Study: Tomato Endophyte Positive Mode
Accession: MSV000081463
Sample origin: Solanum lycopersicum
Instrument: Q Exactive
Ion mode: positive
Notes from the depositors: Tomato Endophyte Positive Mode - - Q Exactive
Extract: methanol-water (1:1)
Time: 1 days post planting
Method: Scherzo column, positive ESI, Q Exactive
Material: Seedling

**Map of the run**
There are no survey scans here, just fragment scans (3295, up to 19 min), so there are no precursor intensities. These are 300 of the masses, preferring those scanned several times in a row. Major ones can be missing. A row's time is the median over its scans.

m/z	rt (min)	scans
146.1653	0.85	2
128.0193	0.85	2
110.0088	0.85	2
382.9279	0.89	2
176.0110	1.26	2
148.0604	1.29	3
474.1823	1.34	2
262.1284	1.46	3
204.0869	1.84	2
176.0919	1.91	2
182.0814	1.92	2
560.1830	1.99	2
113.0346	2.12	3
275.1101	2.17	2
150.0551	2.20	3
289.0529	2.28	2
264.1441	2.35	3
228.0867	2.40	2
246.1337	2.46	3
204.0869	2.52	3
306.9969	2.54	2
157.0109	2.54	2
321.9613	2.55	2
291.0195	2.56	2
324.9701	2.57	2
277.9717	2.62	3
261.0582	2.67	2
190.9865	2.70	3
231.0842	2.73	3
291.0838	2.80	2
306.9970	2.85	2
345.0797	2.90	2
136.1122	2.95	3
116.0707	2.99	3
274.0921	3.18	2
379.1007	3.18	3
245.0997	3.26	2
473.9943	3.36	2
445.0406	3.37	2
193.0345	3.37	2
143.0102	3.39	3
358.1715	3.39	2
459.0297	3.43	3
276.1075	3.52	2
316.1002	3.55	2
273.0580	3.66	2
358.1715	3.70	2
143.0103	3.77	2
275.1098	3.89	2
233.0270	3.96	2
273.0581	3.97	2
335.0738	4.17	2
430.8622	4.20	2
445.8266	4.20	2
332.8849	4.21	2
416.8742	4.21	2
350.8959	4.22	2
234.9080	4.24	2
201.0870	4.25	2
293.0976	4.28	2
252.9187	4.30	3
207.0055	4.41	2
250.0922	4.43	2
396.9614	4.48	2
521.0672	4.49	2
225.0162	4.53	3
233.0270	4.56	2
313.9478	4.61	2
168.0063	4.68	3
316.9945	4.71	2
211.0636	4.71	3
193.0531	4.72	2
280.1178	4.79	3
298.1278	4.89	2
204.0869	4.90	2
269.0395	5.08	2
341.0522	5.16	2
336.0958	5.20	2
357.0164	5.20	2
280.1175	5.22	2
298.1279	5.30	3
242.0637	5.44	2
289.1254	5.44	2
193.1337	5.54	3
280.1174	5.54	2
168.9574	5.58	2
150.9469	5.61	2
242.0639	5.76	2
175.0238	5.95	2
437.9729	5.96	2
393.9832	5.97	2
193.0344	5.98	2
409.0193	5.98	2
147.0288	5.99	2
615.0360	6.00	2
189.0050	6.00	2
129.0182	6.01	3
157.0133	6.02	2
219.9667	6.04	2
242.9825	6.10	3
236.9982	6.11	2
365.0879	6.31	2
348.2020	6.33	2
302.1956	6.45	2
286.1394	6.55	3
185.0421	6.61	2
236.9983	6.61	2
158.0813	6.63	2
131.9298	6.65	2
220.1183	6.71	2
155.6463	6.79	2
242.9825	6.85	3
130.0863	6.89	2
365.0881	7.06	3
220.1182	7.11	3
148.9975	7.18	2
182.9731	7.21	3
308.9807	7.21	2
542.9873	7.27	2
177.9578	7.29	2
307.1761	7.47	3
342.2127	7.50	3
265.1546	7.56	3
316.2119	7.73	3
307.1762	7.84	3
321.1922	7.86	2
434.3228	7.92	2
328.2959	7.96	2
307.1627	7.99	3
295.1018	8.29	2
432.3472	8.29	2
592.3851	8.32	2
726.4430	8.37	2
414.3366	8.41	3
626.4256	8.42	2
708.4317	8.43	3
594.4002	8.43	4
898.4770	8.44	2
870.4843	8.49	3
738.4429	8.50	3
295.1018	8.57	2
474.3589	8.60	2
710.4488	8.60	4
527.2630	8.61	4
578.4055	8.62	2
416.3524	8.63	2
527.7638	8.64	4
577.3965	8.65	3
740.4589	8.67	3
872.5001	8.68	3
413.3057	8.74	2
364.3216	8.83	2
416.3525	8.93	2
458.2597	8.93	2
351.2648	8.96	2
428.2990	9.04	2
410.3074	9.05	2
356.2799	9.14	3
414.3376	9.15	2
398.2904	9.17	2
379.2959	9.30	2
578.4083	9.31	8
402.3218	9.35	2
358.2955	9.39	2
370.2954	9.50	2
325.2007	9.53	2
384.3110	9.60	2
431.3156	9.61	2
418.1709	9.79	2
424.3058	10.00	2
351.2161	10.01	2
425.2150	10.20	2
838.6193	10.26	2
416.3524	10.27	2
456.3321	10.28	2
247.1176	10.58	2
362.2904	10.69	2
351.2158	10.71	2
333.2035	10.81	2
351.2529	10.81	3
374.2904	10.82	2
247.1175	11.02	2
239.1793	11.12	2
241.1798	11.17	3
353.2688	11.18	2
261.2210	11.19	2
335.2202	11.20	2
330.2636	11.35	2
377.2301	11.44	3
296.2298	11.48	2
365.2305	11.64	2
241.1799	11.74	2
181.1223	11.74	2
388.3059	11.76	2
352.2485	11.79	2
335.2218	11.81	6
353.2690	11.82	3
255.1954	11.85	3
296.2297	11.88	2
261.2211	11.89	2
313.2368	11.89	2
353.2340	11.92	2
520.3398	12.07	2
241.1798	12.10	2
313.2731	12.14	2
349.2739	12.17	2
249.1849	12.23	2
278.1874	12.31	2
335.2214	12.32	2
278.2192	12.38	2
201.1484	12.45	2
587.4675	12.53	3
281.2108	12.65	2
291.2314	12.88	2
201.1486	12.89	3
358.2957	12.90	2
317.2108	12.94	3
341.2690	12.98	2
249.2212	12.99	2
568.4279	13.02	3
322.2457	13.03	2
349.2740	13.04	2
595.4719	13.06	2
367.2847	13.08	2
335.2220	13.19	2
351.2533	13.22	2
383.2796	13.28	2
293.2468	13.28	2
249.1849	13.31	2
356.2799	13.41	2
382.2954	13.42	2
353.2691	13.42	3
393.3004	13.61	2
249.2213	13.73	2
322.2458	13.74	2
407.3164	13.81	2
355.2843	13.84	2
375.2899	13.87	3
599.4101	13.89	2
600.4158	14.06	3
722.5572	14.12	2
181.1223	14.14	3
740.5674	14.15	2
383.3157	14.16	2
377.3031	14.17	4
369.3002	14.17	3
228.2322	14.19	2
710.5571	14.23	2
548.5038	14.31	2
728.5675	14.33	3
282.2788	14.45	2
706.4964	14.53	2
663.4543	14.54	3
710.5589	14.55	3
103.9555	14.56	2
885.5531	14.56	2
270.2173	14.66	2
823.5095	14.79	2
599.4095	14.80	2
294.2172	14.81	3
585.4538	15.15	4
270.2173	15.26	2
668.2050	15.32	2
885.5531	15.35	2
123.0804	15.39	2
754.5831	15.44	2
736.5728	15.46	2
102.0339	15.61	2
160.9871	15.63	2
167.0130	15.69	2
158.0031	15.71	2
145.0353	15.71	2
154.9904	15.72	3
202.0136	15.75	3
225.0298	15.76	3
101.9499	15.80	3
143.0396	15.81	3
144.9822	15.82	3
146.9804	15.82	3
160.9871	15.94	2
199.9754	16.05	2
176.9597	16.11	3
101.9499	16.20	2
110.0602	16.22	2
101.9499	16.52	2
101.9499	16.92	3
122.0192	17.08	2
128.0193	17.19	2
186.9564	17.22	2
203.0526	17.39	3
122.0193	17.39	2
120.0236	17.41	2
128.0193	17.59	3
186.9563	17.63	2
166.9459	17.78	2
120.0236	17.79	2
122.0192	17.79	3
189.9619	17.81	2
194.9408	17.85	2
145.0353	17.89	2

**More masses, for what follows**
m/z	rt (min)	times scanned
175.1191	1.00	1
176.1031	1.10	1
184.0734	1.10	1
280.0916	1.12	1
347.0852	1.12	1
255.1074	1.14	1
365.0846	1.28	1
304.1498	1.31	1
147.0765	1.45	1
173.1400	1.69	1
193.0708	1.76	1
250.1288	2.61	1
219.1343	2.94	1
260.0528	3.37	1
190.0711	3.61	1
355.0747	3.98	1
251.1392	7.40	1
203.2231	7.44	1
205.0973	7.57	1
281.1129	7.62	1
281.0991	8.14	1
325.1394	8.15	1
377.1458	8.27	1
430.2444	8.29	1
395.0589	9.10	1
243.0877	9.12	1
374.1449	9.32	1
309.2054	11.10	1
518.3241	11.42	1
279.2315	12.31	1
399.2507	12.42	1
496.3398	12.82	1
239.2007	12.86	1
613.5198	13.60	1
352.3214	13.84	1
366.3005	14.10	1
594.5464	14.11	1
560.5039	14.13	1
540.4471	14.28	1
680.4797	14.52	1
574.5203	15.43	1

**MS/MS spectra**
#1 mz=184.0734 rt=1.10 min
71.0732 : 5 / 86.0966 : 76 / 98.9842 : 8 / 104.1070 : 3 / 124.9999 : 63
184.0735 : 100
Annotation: Level 2: Phosphocholine | C5H15NO4P | [M]+ | C[N+](C)(C)CCOP(=O)(O)O. Compound class: Organonitrogen compounds.
Annotated peaks: 86.0966: C5H12N+ (H3PO4 lost); 98.9842: H4O4P+ (C5H11N lost); 104.1070: C5H14NO+ choline; 124.9999: C2H6O4P+ (C3H9N lost); 184.0735: C5H15NO4P+ (precursor)

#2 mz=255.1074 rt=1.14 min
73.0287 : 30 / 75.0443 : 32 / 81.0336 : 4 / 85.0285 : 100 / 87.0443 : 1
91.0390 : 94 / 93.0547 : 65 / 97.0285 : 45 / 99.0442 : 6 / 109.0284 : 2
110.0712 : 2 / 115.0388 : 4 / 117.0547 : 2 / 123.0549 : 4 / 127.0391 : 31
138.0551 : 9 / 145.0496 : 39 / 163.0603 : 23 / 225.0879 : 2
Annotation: Tentatively OCC(O)COC1OC(CO)C(O)C(O)C1O or a related isomer (C9H18O8, [M+H]+).
Annotated peaks: 73.0287: C3H5O2+; 75.0443: C3H7O2+; 85.0285: C4H5O2+; 91.0390: C3H7O3+; 93.0547: C3H9O3+; 97.0285: C5H5O2+; 99.0442: C5H7O2+; 115.0388: C5H7O3+; 127.0391: C6H7O3+; 145.0496: C6H9O4+; 163.0603: C6H11O5+ (C3H8O3 lost)

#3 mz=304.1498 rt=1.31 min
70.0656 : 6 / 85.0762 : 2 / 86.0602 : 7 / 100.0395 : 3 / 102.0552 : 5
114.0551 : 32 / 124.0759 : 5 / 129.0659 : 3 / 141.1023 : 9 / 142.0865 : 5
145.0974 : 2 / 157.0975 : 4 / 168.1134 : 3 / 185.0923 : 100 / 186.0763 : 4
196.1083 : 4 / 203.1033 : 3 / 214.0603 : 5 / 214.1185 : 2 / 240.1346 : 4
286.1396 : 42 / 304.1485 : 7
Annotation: Likely Nicotianamine, NC(CCNC(CCN1CCC1C(=O)O)C(=O)O)C(=O)O (C12H21N3O6, [M+H]+). Class: Carboxylic acids and derivatives.
Possible structures for C12H21N3O6 [M+H]+ (probability): 75% Nicotianamine, NC(CCNC(CCN1CCC1C(=O)O)C(=O)O)C(=O)O; 25% something else
Annotated peaks: 70.0656: C4H8N+; 86.0602: C4H8NO+; 102.0552: C4H8NO2+; 114.0551: C5H8NO2+; 124.0759: C7H10NO+; 141.1023: C7H13N2O+; 142.0865: C7H12NO2+; 157.0975: C7H13N2O2+; 185.0923: C8H13N2O3+; 196.1083: C9H14N3O2+; 240.1346: C11H18N3O3+ (CH2O2 + H2O lost); 286.1396: C12H20N3O5+ (H2O lost); 304.1485: C12H22N3O6+ (precursor)

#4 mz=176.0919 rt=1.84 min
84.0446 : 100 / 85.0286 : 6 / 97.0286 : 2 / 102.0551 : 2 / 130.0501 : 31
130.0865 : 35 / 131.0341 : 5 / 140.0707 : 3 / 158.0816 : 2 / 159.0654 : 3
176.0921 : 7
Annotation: Likely Poly(gamma-ethyl L-glutamate), CCOC(=O)CCC(N)C(=O)O (C7H13NO4, [M+H]+). Class: Carboxylic acids and derivatives.
Possible structures for C7H13NO4 [M+H]+ (probability): 77% Poly(gamma-ethyl L-glutamate), CCOC(=O)CCC(N)C(=O)O; 23% something else
Annotated peaks: 84.0446: C4H6NO+ (C3H8O3 lost); 85.0286: C4H5O2+ (C3H9NO2 lost); 130.0501: C5H8NO3+ (C2H6O lost); 130.0865: C6H12NO2+ (CH2O2 lost); 131.0341: C5H7O4+ (C2H7N lost); 176.0921: C7H14NO4+ (precursor)

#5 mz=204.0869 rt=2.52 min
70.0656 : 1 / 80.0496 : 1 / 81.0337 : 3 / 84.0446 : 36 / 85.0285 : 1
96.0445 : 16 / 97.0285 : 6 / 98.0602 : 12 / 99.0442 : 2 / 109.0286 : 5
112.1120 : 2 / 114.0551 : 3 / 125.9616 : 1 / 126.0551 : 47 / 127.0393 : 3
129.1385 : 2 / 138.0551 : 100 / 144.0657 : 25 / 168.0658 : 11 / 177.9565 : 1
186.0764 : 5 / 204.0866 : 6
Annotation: [M+H-H2O]+ of N-acetylglucosamine (C8H15NO6); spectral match. CC(=O)NC1C(O)OC(CO)C(O)C1O The isomer N-Acetyl-D-Mannosamine (CC(O)=NC(C=O)C(O)C(O)C(O)CO) fits about as well. Belongs to Organic oxygen compounds / Organooxygen compounds.
Annotated peaks: 80.0496: C5H6N+; 81.0337: C5H5O+; 84.0446: C4H6NO+; 96.0445: C5H6NO+; 97.0285: C5H5O2+; 98.0602: C5H8NO+; 99.0442: C5H7O2+; 109.0286: C6H5O2+; 114.0551: C5H8NO2+ (C3H6O3 lost); 126.0551: C6H8NO2+ (C2H6O3 lost); 127.0393: C6H7O3+ (C2H7NO2 lost); 138.0551: C7H8NO2+; 144.0657: C6H10NO3+ (C2H4O2 lost); 168.0658: C8H10NO3+ (2 H2O lost); 186.0764: C8H12NO4+ (H2O lost); 204.0866: C8H14NO5+ (precursor)

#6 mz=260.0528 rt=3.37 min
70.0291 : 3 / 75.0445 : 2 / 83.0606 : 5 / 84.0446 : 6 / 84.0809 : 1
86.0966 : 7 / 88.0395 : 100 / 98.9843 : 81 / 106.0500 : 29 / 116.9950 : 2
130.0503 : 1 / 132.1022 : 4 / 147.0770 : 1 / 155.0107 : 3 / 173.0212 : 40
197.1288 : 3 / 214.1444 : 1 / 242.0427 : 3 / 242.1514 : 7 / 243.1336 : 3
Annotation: Likely glycero-3-phosphoserine, NC(COP(=O)(O)OCC(O)CO)C(=O)O (C6H14NO8P, [M+H]+). Class: Glycerophospholipids.
Possible structures for C6H14NO8P [M+H]+ (probability): 74% glycero-3-phosphoserine, NC(COP(=O)(O)OCC(O)CO)C(=O)O; 5% NC(COP(=O)(O)OC(CO)CO)C(=O)O; 21% something else
Annotated peaks: 84.0446: C4H6NO+; 86.0966: C5H12N+; 88.0395: C3H6NO2+; 98.9843: H4O4P+; 106.0500: C3H8NO3+; 173.0212: C3H10O6P+ (C3H5NO2 lost)

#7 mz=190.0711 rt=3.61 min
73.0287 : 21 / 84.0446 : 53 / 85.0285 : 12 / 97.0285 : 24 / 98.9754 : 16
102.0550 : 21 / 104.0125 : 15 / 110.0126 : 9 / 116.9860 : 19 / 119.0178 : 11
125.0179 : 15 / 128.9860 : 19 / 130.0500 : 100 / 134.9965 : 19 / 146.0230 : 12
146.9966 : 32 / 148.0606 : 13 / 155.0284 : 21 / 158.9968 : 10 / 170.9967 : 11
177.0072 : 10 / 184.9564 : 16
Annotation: [M+H]+ of C7H11NO5; best candidate, uncertain: N-acetyl-dl-glutamic acid, CC(=O)NC(CCC(=O)O)C(=O)O. Class: Carboxylic acids and derivatives.
Possible structures for C7H11NO5 [M+H]+ (probability): 59% N-acetyl-dl-glutamic acid, CC(=O)NC(CCC(=O)O)C(=O)O; 41% something else
Annotated peaks: 73.0287: C3H5O2+; 84.0446: C4H6NO+; 85.0285: C4H5O2+; 97.0285: C5H5O2+ (C2H7NO3 lost); 102.0550: C4H8NO2+ (C3H4O3 lost); 130.0500: C5H8NO3+ (C2H4O2 lost); 148.0606: C5H10NO4+ (C2H2O lost)

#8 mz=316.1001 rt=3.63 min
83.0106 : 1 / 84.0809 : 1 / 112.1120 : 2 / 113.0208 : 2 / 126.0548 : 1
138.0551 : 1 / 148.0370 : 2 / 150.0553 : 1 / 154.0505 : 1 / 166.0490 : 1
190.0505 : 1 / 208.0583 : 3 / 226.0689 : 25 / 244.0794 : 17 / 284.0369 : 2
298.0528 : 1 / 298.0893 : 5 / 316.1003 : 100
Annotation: [M+Na]+ of N-Acetylmuramic Acid (C11H19NO8); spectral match. CC(O)=NC1C(O)OC(CO)C(O)C1OC(C)C(=O)O. Belongs to Organooxygen compounds.
Annotated peaks: 83.0106: C2H4NaO2+; 113.0208: C3H6NaO3+; 126.0548: C6H8NO2+; 138.0551: C7H8NO2+; 148.0370: C6H7NNaO2+; 208.0583: C8H11NNaO4+; 226.0689: C8H13NNaO5+ (C3H6O3 lost); 244.0794: C8H15NNaO6+ (C3H4O2 lost); 298.0893: C11H17NNaO7+ (H2O lost); 316.1003: C11H19NNaO8+ (precursor)

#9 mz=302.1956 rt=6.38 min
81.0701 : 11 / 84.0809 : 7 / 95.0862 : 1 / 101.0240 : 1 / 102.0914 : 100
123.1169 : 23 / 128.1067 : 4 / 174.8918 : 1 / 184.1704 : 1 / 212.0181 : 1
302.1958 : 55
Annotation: [M+H]+ of C15H27NO5; best candidate, uncertain: CC1(C)CC(OC(=O)CCC(=O)O)CC(C)(C)N1CCO.
Possible structures for C15H27NO5 [M+H]+ (probability): 66% CC1(C)CC(OC(=O)CCC(=O)O)CC(C)(C)N1CCO; 5% CC1(C)CC(O)CC(C)(C)N1CCOC(=O)CCC(=O)O; 4% CCON1C(C)(C)CC(OC(=O)CCC(=O)O)CC1(C)C; 3% CC(O)N1C(C)(C)CC(OC(=O)CCC(=O)O)CC1(C)C; 22% something else
Annotated peaks: 81.0701: C6H9+; 84.0809: C5H10N+; 102.0914: C5H12NO+; 123.1169: C9H15+; 128.1067: C7H14NO+; 302.1958: C15H28NO5+ (precursor)

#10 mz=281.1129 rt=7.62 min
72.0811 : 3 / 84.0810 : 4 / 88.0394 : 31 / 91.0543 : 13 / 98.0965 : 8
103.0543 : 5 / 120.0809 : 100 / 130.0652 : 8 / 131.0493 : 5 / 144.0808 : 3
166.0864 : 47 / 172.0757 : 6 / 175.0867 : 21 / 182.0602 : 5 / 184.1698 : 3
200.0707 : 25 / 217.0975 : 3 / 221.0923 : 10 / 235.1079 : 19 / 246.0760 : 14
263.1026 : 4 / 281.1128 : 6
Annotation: Asp-Phe, C13H16N2O5, [M+H]+, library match (level 2). SMILES c1ccc(CC(N=C(O)C(N)CC(=O)O)C(=O)O)cc1. Belongs to Carboxylic acids and derivatives.
Annotated peaks: 88.0394: C3H6NO2+; 91.0543: C7H7+ benzyl/tropylium; 103.0543: C8H7+; 120.0809: C8H10N+ phenylalanine immonium; 130.0652: C9H8N+; 131.0493: C9H7O+; 144.0808: C10H10N+; 166.0864: C9H12NO2+; 172.0757: C11H10NO+; 175.0867: C10H11N2O+; 182.0602: C12H8NO+; 200.0707: C12H10NO2+; 217.0975: C12H13N2O2+ (CH2O2 + H2O lost); 221.0923: C11H13N2O3+ (C2H4O2 lost); 235.1079: C12H15N2O3+ (CH2O2 lost); 246.0760: C13H12NO4+ (H2O + NH3 lost); 263.1026: C13H15N2O4+ (H2O lost); 281.1128: C13H17N2O5+ (precursor)

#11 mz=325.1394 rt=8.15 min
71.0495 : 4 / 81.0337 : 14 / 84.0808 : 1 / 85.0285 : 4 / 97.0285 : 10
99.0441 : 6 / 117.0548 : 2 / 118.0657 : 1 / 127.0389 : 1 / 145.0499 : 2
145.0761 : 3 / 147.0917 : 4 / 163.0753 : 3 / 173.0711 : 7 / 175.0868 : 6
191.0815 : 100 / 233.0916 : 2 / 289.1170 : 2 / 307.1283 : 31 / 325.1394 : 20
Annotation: Likely Quinoxalinedione + 2Methyl +, Cc1cc2[nH]c(=O)c(=O)n(CC(O)C(O)C(O)CO)c2cc1C (C15H20N2O6, [M+H]+). Class: Diazanaphthalenes.
Possible structures for C15H20N2O6 [M+H]+ (probability): 78% Quinoxalinedione + 2Methyl +, Cc1cc2[nH]c(=O)c(=O)n(CC(O)C(O)C(O)CO)c2cc1C; 22% something else
Annotated peaks: 81.0337: C5H5O+; 85.0285: C4H5O2+; 97.0285: C5H5O2+; 99.0441: C5H7O2+; 147.0917: C9H11N2+; 173.0711: C10H9N2O+; 175.0868: C10H11N2O+; 191.0815: C10H11N2O2+; 307.1283: C15H19N2O5+ (H2O lost); 325.1394: C15H21N2O6+ (precursor)

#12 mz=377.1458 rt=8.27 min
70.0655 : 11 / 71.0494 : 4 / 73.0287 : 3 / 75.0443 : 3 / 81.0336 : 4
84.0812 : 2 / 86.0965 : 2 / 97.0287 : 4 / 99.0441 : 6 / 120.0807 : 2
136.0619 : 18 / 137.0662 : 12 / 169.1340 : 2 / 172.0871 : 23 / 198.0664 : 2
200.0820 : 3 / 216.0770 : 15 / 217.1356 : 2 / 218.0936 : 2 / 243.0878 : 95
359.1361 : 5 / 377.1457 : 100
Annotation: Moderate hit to Riboflavin, Cc1cc2nc3c(=O)[nH]c(=O)nc-3n(CC(O)C(O)C(O)CO)c2cc1C; C17H20N4O6 as [M+H]+. The formula is firmer than the structure. Belongs to Pteridines and derivatives.
Annotated peaks: 71.0494: C4H7O+; 73.0287: C3H5O2+; 75.0443: C3H7O2+; 81.0336: C5H5O+; 99.0441: C5H7O2+; 172.0871: C10H10N3+; 198.0664: C11H8N3O+; 200.0820: C11H10N3O+; 216.0770: C11H10N3O2+; 359.1361: C17H19N4O5+ (H2O lost); 377.1457: C17H21N4O6+ (precursor)

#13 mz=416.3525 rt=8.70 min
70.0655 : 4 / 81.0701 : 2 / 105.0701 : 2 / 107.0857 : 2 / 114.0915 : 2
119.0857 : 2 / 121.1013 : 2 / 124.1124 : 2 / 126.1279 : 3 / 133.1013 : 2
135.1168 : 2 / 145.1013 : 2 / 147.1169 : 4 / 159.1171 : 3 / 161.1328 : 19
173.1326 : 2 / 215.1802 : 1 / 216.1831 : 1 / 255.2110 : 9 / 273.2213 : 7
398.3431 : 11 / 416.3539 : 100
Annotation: C27H45NO2, seen as [M+H]+. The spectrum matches Tomatidine, C12CCC3C(CCC4(C)C3CC3OC5(CCC(C)CN5)C(C)C34)C1(C)CCC(O)C2 (MSI level 2). Belongs to Steroids and steroid derivatives.
Annotated peaks: 70.0655: C4H8N+; 81.0701: C6H9+; 105.0701: C8H9+; 107.0857: C8H11+; 114.0915: C6H12NO+; 119.0857: C9H11+; 121.1013: C9H13+; 124.1124: C8H14N+; 126.1279: C8H16N+; 133.1013: C10H13+; 135.1168: C10H15+; 145.1013: C11H13+; 147.1169: C11H15+; 159.1171: C12H15+; 161.1328: C12H17+; 173.1326: C13H17+; 215.1802: C16H23+; 255.2110: C19H27+; 273.2213: C19H29O+; 398.3431: C27H44NO+ (H2O lost); 416.3539: C27H46NO2+ (precursor)

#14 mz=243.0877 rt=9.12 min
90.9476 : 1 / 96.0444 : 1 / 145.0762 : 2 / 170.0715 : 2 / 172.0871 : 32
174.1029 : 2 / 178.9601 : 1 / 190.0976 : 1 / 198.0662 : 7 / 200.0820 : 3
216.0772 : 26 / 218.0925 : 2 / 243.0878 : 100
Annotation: lumichrome, C12H10N4O2, [M+H]+, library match (level 2). SMILES Cc1cc2nc3nc(O)nc(O)c3nc2cc1C. Compound class: Organoheterocyclic compounds > Pteridines and derivatives.
Annotated peaks: 145.0762: C9H9N2+ (C3H2N2O2 lost); 170.0715: C10H8N3+ (C2H3NO2 lost); 172.0871: C10H10N3+ (C2HNO2 lost); 198.0662: C11H8N3O+ (CH3NO lost); 200.0820: C11H10N3O+ (HNCO lost); 216.0772: C11H10N3O2+ (HCN lost); 243.0878: C12H11N4O2+ (precursor)

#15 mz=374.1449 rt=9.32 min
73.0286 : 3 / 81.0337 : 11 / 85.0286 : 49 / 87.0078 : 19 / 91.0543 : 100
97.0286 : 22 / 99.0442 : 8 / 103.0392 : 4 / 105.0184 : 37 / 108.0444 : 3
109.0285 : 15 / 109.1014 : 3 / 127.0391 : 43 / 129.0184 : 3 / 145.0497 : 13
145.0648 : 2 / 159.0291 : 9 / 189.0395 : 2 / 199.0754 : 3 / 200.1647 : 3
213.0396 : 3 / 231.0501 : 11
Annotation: Tentatively O=C(O)CC(=O)OCC1OC(OCc2ccccc2)C(O)C(O)C1O or a related isomer (C16H20O9, [M+NH4]+). Class: Organooxygen compounds.
Annotated peaks: 81.0337: C5H5O+; 85.0286: C4H5O2+; 87.0078: C3H3O3+; 91.0543: C7H7+; 97.0286: C5H5O2+; 99.0442: C5H7O2+; 105.0184: C3H5O4+; 109.0285: C6H5O2+; 127.0391: C6H7O3+; 145.0497: C6H9O4+; 159.0291: C6H7O5+; 231.0501: C9H11O7+

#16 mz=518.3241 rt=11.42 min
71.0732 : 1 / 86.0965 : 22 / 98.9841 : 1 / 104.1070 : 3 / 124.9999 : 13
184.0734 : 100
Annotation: Fragments are those of a lysophosphatidylcholine. Mass fits LPC 18:3, C26H48NO7P, as [M+H]+.
Annotated peaks: 86.0965: C5H12N+; 124.9999: C2H6O4P+; 184.0734: C5H15NO4P+

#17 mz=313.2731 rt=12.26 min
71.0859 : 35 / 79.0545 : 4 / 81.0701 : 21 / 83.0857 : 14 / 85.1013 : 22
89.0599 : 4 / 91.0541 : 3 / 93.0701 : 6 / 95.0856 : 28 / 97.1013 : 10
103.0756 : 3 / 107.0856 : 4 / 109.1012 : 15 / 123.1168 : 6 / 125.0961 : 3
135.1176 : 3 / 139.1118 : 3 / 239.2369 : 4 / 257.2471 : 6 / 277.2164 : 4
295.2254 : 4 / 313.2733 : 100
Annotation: Tentatively the lipid MG 16:0 (C19H38O4, [M+H-H2O]+).
Annotated peaks: 71.0859: C5H11+; 79.0545: C6H7+; 81.0701: C6H9+; 83.0857: C6H11+; 85.1013: C6H13+; 91.0541: C7H7+; 93.0701: C7H9+; 95.0856: C7H11+; 97.1013: C7H13+; 103.0756: C5H11O2+; 107.0856: C8H11+; 109.1012: C8H13+; 123.1168: C9H15+; 125.0961: C8H13O+; 135.1176: C10H15+; 139.1118: C9H15O+; 239.2369: C16H31O+ (C3H6O2 lost); 257.2471: C16H33O2+ (C3H4O lost); 313.2733: C19H37O3+ (precursor)

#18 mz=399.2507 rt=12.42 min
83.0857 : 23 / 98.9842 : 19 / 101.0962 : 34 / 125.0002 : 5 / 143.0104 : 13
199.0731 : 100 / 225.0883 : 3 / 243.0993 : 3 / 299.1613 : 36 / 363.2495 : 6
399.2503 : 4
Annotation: Putatively Tri(butoxyethyl)phosphate (C18H39O7P, [M+H]+): CCCCOCCOP(=O)(OCCOCCCC)OCCOCCCC. Belongs to Organic acids and derivatives / Organic phosphoric acids and derivatives.
Annotated peaks: 83.0857: C6H11+; 98.9842: H4O4P+; 101.0962: C6H13O+; 125.0002: C2H6O4P+; 143.0104: C2H8O5P+; 199.0731: C6H16O5P+; 225.0883: C8H18O5P+; 243.0993: C8H20O6P+; 299.1613: C12H28O6P+; 399.2503: C18H40O7P+ (precursor)

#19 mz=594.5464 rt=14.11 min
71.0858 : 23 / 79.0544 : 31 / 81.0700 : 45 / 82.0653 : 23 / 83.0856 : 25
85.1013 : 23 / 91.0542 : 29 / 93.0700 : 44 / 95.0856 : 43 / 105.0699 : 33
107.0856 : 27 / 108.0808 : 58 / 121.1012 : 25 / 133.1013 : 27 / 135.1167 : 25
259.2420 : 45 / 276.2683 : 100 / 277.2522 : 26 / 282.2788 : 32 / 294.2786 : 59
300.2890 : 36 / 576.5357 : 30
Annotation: Tentatively the lipid Cer 37:2;O3 (C37H71NO4, [M+H]+).
Annotated peaks: 71.0858: C5H11+; 79.0544: C6H7+; 81.0700: C6H9+; 82.0653: C5H8N+; 83.0856: C6H11+; 85.1013: C6H13+; 91.0542: C7H7+; 93.0700: C7H9+; 95.0856: C7H11+; 105.0699: C8H9+; 107.0856: C8H11+; 108.0808: C7H10N+; 121.1012: C9H13+; 133.1013: C10H13+; 135.1167: C10H15+; 259.2420: C19H31+; 276.2683: C19H34N+; 277.2522: C19H33O+; 282.2788: C18H36NO+; 294.2786: C19H36NO+; 300.2890: C18H38NO2+; 576.5357: C37H70NO3+ (H2O lost)

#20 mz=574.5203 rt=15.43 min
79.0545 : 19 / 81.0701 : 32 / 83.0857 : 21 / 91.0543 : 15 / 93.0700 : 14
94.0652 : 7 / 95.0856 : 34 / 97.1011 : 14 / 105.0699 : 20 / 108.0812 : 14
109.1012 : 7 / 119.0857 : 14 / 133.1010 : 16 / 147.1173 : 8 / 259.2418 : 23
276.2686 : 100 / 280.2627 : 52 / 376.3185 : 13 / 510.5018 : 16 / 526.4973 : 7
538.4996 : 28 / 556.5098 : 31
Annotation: Likely the lipid Cer 37:4;O2 (C37H67NO3, [M+H]+).
Annotated peaks: 79.0545: C6H7+; 81.0701: C6H9+; 83.0857: C6H11+; 91.0543: C7H7+; 93.0700: C7H9+; 94.0652: C6H8N+; 95.0856: C7H11+; 97.1011: C7H13+; 105.0699: C8H9+; 108.0812: C7H10N+; 109.1012: C8H13+; 119.0857: C9H11+; 133.1010: C10H13+; 147.1173: C11H15+; 259.2418: C19H31+; 276.2686: C19H34N+; 280.2627: C18H34NO+; 510.5018: C36H64N+ (CH2O2 + H2O lost); 526.4973: C36H64NO+ (CH4O2 lost); 538.4996: C37H64NO+ (2 H2O lost); 556.5098: C37H66NO2+ (H2O lost)

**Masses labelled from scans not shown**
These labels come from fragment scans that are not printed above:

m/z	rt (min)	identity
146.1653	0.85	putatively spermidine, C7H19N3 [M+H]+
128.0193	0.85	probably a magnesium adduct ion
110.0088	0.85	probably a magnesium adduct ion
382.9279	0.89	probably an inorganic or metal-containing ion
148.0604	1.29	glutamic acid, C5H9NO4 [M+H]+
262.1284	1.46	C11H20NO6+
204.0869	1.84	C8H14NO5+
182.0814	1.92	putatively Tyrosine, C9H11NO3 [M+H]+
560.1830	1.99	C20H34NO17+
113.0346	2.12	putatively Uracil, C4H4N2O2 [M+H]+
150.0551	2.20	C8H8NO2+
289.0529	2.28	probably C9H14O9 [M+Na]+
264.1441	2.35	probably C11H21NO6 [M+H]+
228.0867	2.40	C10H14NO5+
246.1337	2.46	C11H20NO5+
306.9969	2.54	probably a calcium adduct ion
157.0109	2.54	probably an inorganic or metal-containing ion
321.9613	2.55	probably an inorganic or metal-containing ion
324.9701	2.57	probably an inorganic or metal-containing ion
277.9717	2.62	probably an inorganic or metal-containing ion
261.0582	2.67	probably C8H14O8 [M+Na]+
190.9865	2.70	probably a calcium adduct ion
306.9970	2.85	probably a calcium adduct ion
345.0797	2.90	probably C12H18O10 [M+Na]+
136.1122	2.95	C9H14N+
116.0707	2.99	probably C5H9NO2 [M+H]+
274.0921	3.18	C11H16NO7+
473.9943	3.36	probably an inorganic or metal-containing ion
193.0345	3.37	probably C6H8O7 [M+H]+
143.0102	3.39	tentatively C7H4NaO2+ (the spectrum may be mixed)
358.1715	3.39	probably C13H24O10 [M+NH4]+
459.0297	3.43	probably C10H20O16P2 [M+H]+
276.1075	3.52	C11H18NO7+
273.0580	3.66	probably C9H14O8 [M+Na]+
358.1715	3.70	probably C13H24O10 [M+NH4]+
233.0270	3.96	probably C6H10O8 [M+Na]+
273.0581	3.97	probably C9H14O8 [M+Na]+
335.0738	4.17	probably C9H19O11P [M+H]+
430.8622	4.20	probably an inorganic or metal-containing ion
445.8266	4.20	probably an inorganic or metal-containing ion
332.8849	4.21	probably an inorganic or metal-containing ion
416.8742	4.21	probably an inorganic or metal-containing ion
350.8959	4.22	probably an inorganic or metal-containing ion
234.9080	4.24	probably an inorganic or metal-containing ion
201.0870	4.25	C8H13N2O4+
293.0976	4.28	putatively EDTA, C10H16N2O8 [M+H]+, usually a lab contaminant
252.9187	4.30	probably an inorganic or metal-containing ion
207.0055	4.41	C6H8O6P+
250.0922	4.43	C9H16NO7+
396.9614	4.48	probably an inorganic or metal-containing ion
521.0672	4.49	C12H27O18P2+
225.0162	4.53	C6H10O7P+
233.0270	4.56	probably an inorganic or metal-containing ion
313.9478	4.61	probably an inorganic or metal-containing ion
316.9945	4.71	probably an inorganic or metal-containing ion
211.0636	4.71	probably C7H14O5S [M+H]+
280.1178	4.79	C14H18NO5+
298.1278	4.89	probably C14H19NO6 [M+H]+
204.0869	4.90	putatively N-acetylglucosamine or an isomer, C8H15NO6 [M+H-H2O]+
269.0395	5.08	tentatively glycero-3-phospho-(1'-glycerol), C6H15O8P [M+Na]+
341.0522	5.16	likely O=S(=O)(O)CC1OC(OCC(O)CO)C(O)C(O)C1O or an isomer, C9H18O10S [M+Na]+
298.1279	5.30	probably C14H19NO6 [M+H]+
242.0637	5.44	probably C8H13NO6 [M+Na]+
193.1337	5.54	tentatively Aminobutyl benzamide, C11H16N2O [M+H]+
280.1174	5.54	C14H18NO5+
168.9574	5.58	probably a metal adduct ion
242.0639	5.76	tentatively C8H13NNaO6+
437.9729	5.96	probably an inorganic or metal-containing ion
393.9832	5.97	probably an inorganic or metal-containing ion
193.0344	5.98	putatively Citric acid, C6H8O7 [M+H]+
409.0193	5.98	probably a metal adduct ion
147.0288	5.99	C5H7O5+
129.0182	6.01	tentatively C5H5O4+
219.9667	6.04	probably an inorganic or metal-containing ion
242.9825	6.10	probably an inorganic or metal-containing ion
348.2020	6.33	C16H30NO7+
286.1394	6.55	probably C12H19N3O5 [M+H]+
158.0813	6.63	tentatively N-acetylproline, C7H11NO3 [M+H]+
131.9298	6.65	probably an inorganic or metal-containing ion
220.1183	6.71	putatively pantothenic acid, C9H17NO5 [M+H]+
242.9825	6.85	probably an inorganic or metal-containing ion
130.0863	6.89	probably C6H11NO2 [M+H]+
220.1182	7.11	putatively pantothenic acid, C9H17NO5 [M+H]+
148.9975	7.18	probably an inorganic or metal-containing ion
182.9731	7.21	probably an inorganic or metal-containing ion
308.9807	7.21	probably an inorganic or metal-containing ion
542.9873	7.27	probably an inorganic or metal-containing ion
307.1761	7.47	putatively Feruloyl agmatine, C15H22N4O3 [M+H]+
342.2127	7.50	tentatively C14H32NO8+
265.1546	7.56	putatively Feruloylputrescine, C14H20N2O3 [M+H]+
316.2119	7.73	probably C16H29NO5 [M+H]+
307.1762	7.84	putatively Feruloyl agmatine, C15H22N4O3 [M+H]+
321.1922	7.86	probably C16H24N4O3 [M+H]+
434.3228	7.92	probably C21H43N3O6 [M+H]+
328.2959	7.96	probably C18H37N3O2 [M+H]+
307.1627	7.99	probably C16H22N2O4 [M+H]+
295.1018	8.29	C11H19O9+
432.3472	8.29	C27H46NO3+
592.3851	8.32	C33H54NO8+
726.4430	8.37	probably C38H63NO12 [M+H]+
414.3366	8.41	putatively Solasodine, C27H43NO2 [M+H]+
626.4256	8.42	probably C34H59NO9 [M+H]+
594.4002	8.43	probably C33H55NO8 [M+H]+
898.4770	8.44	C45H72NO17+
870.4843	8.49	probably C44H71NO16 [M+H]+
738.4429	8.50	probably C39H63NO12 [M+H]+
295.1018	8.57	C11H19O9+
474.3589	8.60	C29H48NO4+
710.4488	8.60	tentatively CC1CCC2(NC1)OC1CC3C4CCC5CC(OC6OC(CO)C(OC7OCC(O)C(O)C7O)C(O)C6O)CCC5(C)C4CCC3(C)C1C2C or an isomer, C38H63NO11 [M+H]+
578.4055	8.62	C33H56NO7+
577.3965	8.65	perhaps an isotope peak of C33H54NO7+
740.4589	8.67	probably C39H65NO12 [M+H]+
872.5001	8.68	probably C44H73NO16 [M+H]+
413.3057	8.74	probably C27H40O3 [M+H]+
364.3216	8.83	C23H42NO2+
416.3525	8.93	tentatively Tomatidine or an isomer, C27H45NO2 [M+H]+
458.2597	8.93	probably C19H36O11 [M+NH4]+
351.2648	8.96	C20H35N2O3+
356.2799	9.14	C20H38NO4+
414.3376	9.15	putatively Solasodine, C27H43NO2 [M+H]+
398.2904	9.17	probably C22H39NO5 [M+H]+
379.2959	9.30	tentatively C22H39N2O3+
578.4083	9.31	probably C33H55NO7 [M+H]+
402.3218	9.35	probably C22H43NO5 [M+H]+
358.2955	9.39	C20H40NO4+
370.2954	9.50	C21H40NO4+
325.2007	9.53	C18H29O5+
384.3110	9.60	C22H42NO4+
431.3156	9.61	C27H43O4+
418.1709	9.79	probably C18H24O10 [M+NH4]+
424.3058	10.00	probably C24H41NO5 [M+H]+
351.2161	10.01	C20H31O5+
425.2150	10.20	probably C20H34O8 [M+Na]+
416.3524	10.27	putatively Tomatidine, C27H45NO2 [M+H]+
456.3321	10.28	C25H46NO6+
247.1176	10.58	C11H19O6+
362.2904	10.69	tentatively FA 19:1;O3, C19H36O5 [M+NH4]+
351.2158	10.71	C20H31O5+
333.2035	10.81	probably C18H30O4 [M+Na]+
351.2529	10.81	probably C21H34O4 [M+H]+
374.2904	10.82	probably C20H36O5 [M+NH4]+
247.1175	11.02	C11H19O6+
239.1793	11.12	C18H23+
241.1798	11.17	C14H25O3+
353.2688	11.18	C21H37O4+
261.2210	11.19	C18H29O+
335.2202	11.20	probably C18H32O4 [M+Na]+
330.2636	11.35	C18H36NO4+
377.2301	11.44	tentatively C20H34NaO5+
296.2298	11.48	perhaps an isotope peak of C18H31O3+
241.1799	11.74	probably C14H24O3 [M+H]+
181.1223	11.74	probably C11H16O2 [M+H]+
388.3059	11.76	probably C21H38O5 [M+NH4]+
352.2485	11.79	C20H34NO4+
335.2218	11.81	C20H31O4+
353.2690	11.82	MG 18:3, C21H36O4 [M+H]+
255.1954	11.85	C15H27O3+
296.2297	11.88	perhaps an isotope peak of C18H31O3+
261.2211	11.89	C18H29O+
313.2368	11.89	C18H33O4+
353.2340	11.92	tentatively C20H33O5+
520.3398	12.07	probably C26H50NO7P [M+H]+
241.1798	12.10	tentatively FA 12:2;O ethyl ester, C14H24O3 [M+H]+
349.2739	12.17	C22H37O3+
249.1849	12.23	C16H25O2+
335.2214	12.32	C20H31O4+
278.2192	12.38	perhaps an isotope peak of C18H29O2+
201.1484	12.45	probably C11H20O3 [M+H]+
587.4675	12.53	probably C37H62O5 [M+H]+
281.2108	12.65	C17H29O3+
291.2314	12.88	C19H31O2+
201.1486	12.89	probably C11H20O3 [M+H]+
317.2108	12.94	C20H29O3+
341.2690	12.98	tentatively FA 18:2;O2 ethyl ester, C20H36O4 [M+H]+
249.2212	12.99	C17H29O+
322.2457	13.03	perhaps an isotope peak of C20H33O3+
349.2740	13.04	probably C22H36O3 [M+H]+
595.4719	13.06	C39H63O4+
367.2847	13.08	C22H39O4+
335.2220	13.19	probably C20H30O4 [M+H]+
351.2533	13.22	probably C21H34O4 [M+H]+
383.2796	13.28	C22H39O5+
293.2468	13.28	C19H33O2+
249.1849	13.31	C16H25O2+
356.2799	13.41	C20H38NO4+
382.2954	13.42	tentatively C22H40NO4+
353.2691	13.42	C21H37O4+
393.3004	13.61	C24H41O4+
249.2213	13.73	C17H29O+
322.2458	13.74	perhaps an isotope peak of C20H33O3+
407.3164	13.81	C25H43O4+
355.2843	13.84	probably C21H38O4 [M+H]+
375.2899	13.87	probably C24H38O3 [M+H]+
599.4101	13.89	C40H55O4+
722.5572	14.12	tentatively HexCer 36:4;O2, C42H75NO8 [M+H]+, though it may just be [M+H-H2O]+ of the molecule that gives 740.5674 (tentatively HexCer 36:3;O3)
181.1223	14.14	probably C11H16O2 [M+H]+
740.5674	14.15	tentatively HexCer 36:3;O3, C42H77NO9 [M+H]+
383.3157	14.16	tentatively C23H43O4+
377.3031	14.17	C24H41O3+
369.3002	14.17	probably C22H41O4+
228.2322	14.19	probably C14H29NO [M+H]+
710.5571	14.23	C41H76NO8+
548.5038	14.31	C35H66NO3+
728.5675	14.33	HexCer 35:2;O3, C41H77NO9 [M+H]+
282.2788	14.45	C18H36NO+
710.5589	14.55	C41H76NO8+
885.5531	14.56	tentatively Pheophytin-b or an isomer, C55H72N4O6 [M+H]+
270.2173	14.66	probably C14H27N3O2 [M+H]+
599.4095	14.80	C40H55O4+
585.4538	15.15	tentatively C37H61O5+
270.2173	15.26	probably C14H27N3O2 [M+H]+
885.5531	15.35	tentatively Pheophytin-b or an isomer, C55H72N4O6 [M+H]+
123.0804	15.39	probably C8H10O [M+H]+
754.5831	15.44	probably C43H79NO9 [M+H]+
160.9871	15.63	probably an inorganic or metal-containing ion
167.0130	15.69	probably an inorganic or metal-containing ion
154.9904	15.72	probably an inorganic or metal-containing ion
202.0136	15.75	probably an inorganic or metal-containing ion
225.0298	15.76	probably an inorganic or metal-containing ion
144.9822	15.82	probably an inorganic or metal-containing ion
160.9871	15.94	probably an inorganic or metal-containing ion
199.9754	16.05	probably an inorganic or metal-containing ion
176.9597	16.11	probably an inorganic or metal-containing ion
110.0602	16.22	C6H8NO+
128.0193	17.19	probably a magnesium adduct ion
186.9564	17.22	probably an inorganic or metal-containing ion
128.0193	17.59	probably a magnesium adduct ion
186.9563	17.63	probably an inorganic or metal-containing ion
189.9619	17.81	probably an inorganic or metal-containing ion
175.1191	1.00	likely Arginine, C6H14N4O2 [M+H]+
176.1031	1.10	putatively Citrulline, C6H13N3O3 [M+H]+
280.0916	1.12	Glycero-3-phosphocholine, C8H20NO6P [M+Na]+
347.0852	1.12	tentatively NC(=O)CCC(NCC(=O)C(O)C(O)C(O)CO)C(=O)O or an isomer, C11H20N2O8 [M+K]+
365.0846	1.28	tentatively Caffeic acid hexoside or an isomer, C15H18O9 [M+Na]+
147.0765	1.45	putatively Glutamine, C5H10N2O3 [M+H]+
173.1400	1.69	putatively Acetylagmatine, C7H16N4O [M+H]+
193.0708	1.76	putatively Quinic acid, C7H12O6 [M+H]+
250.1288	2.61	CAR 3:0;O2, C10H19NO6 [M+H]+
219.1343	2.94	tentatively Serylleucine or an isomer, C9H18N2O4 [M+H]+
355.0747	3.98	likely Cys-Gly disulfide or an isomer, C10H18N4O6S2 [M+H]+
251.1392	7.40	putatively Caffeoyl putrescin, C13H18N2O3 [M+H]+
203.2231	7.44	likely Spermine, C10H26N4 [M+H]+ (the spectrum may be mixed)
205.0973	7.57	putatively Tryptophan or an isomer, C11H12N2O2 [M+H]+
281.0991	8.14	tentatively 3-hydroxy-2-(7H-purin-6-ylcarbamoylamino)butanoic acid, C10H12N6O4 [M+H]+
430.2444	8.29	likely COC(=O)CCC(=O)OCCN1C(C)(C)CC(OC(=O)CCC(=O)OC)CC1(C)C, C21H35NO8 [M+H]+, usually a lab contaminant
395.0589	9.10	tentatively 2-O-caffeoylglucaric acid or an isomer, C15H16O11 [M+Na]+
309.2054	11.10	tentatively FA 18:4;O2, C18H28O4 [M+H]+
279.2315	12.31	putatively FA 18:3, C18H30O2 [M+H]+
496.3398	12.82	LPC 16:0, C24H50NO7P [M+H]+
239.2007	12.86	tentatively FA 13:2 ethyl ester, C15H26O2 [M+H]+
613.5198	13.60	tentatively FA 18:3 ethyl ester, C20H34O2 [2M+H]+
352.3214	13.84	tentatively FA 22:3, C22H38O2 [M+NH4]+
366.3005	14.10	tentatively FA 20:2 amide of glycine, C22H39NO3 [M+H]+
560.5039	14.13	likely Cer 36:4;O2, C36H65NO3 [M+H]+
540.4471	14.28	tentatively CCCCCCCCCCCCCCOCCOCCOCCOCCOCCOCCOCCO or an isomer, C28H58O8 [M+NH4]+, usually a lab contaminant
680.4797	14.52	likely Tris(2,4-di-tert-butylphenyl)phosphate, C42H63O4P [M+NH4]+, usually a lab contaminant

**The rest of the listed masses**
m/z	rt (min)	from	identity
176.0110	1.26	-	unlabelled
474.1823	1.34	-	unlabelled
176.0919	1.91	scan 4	likely Poly(gamma-ethyl L-glutamate), C7H13NO4 [M+H]+
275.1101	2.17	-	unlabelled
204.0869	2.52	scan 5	putatively N-acetylglucosamine or an isomer, C8H15NO6 [M+H-H2O]+
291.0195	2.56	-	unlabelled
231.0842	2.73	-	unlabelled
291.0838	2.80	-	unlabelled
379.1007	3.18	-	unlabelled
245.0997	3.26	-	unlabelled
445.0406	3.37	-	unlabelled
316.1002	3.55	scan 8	putatively N-Acetylmuramic Acid, C11H19NO8 [M+Na]+
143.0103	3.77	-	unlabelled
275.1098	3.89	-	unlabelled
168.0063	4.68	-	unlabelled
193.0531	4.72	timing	probably [M+H-H2O]+ of the molecule that gives 211.0636 (C7H14O5S)
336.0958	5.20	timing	probably [M+NH4]+ of the molecule that gives 341.0522 (likely O=S(=O)(O)CC1OC(OCC(O)CO)C(O)C(O)C1O or an isomer)
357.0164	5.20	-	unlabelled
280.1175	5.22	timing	probably [M+H-H2O]+ of the molecule that gives 298.1279 (C14H19NO6)
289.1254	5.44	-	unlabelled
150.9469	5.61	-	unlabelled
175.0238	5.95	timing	probably [M+H-H2O]+ of the molecule that gives 193.0344 (putatively Citric acid)
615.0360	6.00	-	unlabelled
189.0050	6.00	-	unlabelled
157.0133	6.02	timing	probably [M+H-2H2O]+ of the molecule that gives 193.0344 (putatively Citric acid)
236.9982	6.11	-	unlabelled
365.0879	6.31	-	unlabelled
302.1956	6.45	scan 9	tentatively CC1(C)CC(OC(=O)CCC(=O)O)CC(C)(C)N1CCO, C15H27NO5 [M+H]+, usually a lab contaminant
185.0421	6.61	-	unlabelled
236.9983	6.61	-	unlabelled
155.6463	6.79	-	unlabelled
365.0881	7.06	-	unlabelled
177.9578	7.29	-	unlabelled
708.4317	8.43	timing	probably [M+H-H2O]+ of the molecule that gives 726.4430 (C38H63NO12)
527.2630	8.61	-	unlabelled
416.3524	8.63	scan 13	putatively Tomatidine, C27H45NO2 [M+H]+
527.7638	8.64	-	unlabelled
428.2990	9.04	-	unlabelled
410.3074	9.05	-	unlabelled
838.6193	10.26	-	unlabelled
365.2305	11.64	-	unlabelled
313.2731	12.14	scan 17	tentatively MG 16:0, C19H38O4 [M+H-H2O]+
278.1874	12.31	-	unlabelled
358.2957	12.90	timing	probably [M+NH4]+ of the molecule that gives 341.2690 (tentatively FA 18:2;O2 ethyl ester)
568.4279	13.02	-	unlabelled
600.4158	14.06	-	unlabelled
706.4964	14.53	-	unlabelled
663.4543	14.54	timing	probably [M+H]+ of the molecule that gives 680.4797 (likely Tris(2,4-di-tert-butylphenyl)phosphate), usually a lab contaminant
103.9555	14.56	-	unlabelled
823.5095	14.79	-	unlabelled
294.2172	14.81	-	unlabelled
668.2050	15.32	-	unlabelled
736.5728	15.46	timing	probably [M+H-H2O]+ of the molecule that gives 754.5831 (C43H79NO9)
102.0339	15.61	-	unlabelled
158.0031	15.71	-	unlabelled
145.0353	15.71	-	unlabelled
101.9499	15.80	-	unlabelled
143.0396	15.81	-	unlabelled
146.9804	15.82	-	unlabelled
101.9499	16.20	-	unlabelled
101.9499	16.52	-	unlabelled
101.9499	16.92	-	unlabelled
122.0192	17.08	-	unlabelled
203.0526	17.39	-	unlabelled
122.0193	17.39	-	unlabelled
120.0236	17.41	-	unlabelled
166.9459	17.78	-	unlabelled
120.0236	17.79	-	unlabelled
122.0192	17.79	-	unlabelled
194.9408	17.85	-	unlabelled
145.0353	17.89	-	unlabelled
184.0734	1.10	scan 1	putatively Phosphocholine, C5H15NO4P [M]+
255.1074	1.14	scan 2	tentatively OCC(O)COC1OC(CO)C(O)C(O)C1O or an isomer, C9H18O8 [M+H]+
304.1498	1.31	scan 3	likely Nicotianamine, C12H21N3O6 [M+H]+
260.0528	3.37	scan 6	likely glycero-3-phosphoserine, C6H14NO8P [M+H]+
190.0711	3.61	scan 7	tentatively N-acetyl-dl-glutamic acid, C7H11NO5 [M+H]+
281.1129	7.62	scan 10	putatively Asp-Phe, C13H16N2O5 [M+H]+
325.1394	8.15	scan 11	likely Quinoxalinedione + 2Methyl +, C15H20N2O6 [M+H]+
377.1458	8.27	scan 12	tentatively Riboflavin or an isomer, C17H20N4O6 [M+H]+
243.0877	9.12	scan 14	putatively lumichrome, C12H10N4O2 [M+H]+
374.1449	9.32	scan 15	tentatively O=C(O)CC(=O)OCC1OC(OCc2ccccc2)C(O)C(O)C1O or an isomer, C16H20O9 [M+NH4]+
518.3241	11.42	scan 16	LPC 18:3, C26H48NO7P [M+H]+
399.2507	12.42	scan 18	putatively Tri(butoxyethyl)phosphate, C18H39O7P [M+H]+, usually a lab contaminant
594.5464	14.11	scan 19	tentatively Cer 37:2;O3, C37H71NO4 [M+H]+
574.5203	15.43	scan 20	likely Cer 37:4;O2, C37H67NO3 [M+H]+

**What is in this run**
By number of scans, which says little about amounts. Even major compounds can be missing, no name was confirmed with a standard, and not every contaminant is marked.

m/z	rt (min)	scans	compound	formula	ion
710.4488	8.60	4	tentatively CC1CCC2(NC1)OC1CC3C4CCC5CC(OC6OC(CO)C(OC7OCC(O)C(O)C7O)C(O)C6O)CCC5(C)C4CCC3(C)C1C2C or an isomer	C38H63NO11	[M+H]+
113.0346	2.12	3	putatively Uracil	C4H4N2O2	[M+H]+
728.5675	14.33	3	HexCer 35:2;O3	C41H77NO9	[M+H]+
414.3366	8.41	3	putatively Solasodine	C27H43NO2	[M+H]+
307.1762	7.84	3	putatively Feruloyl agmatine	C15H22N4O3	[M+H]+
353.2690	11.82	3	MG 18:3	C21H36O4	[M+H]+
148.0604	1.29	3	glutamic acid	C5H9NO4	[M+H]+
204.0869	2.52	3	putatively N-acetylglucosamine or an isomer	C8H15NO6	[M+H-H2O]+
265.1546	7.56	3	putatively Feruloylputrescine	C14H20N2O3	[M+H]+
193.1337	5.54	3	tentatively Aminobutyl benzamide	C11H16N2O	[M+H]+
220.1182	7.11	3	putatively pantothenic acid	C9H17NO5	[M+H]+
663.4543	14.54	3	likely Tris(2,4-di-tert-butylphenyl)phosphate, usually a lab contaminant	C42H63O4P	probably [M+H]+
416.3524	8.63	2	putatively Tomatidine	C27H45NO2	[M+H]+
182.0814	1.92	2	putatively Tyrosine	C9H11NO3	[M+H]+
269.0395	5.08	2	tentatively glycero-3-phospho-(1'-glycerol)	C6H15O8P	[M+Na]+
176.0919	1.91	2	likely Poly(gamma-ethyl L-glutamate)	C7H13NO4	[M+H]+
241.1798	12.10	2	tentatively FA 12:2;O ethyl ester	C14H24O3	[M+H]+
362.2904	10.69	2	tentatively FA 19:1;O3	C19H36O5	[M+NH4]+
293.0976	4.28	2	putatively EDTA, usually a lab contaminant	C10H16N2O8	[M+H]+
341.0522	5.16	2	likely O=S(=O)(O)CC1OC(OCC(O)CO)C(O)C(O)C1O or an isomer	C9H18O10S	[M+Na]+
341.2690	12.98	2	tentatively FA 18:2;O2 ethyl ester	C20H36O4	[M+H]+
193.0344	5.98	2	putatively Citric acid	C6H8O7	[M+H]+
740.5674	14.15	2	tentatively HexCer 36:3;O3	C42H77NO9	[M+H]+
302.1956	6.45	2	tentatively CC1(C)CC(OC(=O)CCC(=O)O)CC(C)(C)N1CCO, usually a lab contaminant	C15H27NO5	[M+H]+
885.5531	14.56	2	tentatively Pheophytin-b or an isomer	C55H72N4O6	[M+H]+
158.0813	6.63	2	tentatively N-acetylproline	C7H11NO3	[M+H]+
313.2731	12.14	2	tentatively MG 16:0	C19H38O4	[M+H-H2O]+
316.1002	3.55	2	putatively N-Acetylmuramic Acid	C11H19NO8	[M+Na]+
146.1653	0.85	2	putatively spermidine	C7H19N3	[M+H]+
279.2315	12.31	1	putatively FA 18:3	C18H30O2	[M+H]+
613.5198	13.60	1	tentatively FA 18:3 ethyl ester	C20H34O2	[2M+H]+
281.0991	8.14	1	tentatively 3-hydroxy-2-(7H-purin-6-ylcarbamoylamino)butanoic acid	C10H12N6O4	[M+H]+
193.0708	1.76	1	putatively Quinic acid	C7H12O6	[M+H]+
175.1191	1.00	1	likely Arginine	C6H14N4O2	[M+H]+
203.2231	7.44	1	likely Spermine (the spectrum may be mixed)	C10H26N4	[M+H]+
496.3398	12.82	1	LPC 16:0	C24H50NO7P	[M+H]+
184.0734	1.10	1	putatively Phosphocholine	C5H15NO4P	[M]+
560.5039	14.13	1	likely Cer 36:4;O2	C36H65NO3	[M+H]+
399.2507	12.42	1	putatively Tri(butoxyethyl)phosphate, usually a lab contaminant	C18H39O7P	[M+H]+
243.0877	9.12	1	putatively lumichrome	C12H10N4O2	[M+H]+
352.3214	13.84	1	tentatively FA 22:3	C22H38O2	[M+NH4]+
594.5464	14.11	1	tentatively Cer 37:2;O3	C37H71NO4	[M+H]+
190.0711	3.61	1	tentatively N-acetyl-dl-glutamic acid	C7H11NO5	[M+H]+
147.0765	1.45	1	putatively Glutamine	C5H10N2O3	[M+H]+
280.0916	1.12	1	Glycero-3-phosphocholine	C8H20NO6P	[M+Na]+
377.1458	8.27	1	tentatively Riboflavin or an isomer	C17H20N4O6	[M+H]+
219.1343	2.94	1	tentatively Serylleucine or an isomer	C9H18N2O4	[M+H]+
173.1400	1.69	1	putatively Acetylagmatine	C7H16N4O	[M+H]+
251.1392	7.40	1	putatively Caffeoyl putrescin	C13H18N2O3	[M+H]+
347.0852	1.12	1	tentatively NC(=O)CCC(NCC(=O)C(O)C(O)C(O)CO)C(=O)O or an isomer	C11H20N2O8	[M+K]+
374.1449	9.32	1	tentatively O=C(O)CC(=O)OCC1OC(OCc2ccccc2)C(O)C(O)C1O or an isomer	C16H20O9	[M+NH4]+
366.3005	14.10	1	tentatively FA 20:2 amide of glycine	C22H39NO3	[M+H]+
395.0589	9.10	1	tentatively 2-O-caffeoylglucaric acid or an isomer	C15H16O11	[M+Na]+
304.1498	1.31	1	likely Nicotianamine	C12H21N3O6	[M+H]+
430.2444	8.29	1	likely COC(=O)CCC(=O)OCCN1C(C)(C)CC(OC(=O)CCC(=O)OC)CC1(C)C, usually a lab contaminant	C21H35NO8	[M+H]+
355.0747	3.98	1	likely Cys-Gly disulfide or an isomer	C10H18N4O6S2	[M+H]+
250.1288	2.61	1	CAR 3:0;O2	C10H19NO6	[M+H]+
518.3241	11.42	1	LPC 18:3	C26H48NO7P	[M+H]+
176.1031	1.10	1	putatively Citrulline	C6H13N3O3	[M+H]+
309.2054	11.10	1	tentatively FA 18:4;O2	C18H28O4	[M+H]+
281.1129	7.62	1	putatively Asp-Phe	C13H16N2O5	[M+H]+
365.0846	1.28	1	tentatively Caffeic acid hexoside or an isomer	C15H18O9	[M+Na]+
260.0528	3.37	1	likely glycero-3-phosphoserine	C6H14NO8P	[M+H]+
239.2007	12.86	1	tentatively FA 13:2 ethyl ester	C15H26O2	[M+H]+
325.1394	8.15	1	likely Quinoxalinedione + 2Methyl +	C15H20N2O6	[M+H]+
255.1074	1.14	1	tentatively OCC(O)COC1OC(CO)C(O)C(O)C1O or an isomer	C9H18O8	[M+H]+
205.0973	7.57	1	putatively Tryptophan or an isomer	C11H12N2O2	[M+H]+
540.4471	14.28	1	tentatively CCCCCCCCCCCCCCOCCOCCOCCOCCOCCOCCOCCO or an isomer, usually a lab contaminant	C28H58O8	[M+NH4]+
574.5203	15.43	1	likely Cer 37:4;O2	C37H67NO3	[M+H]+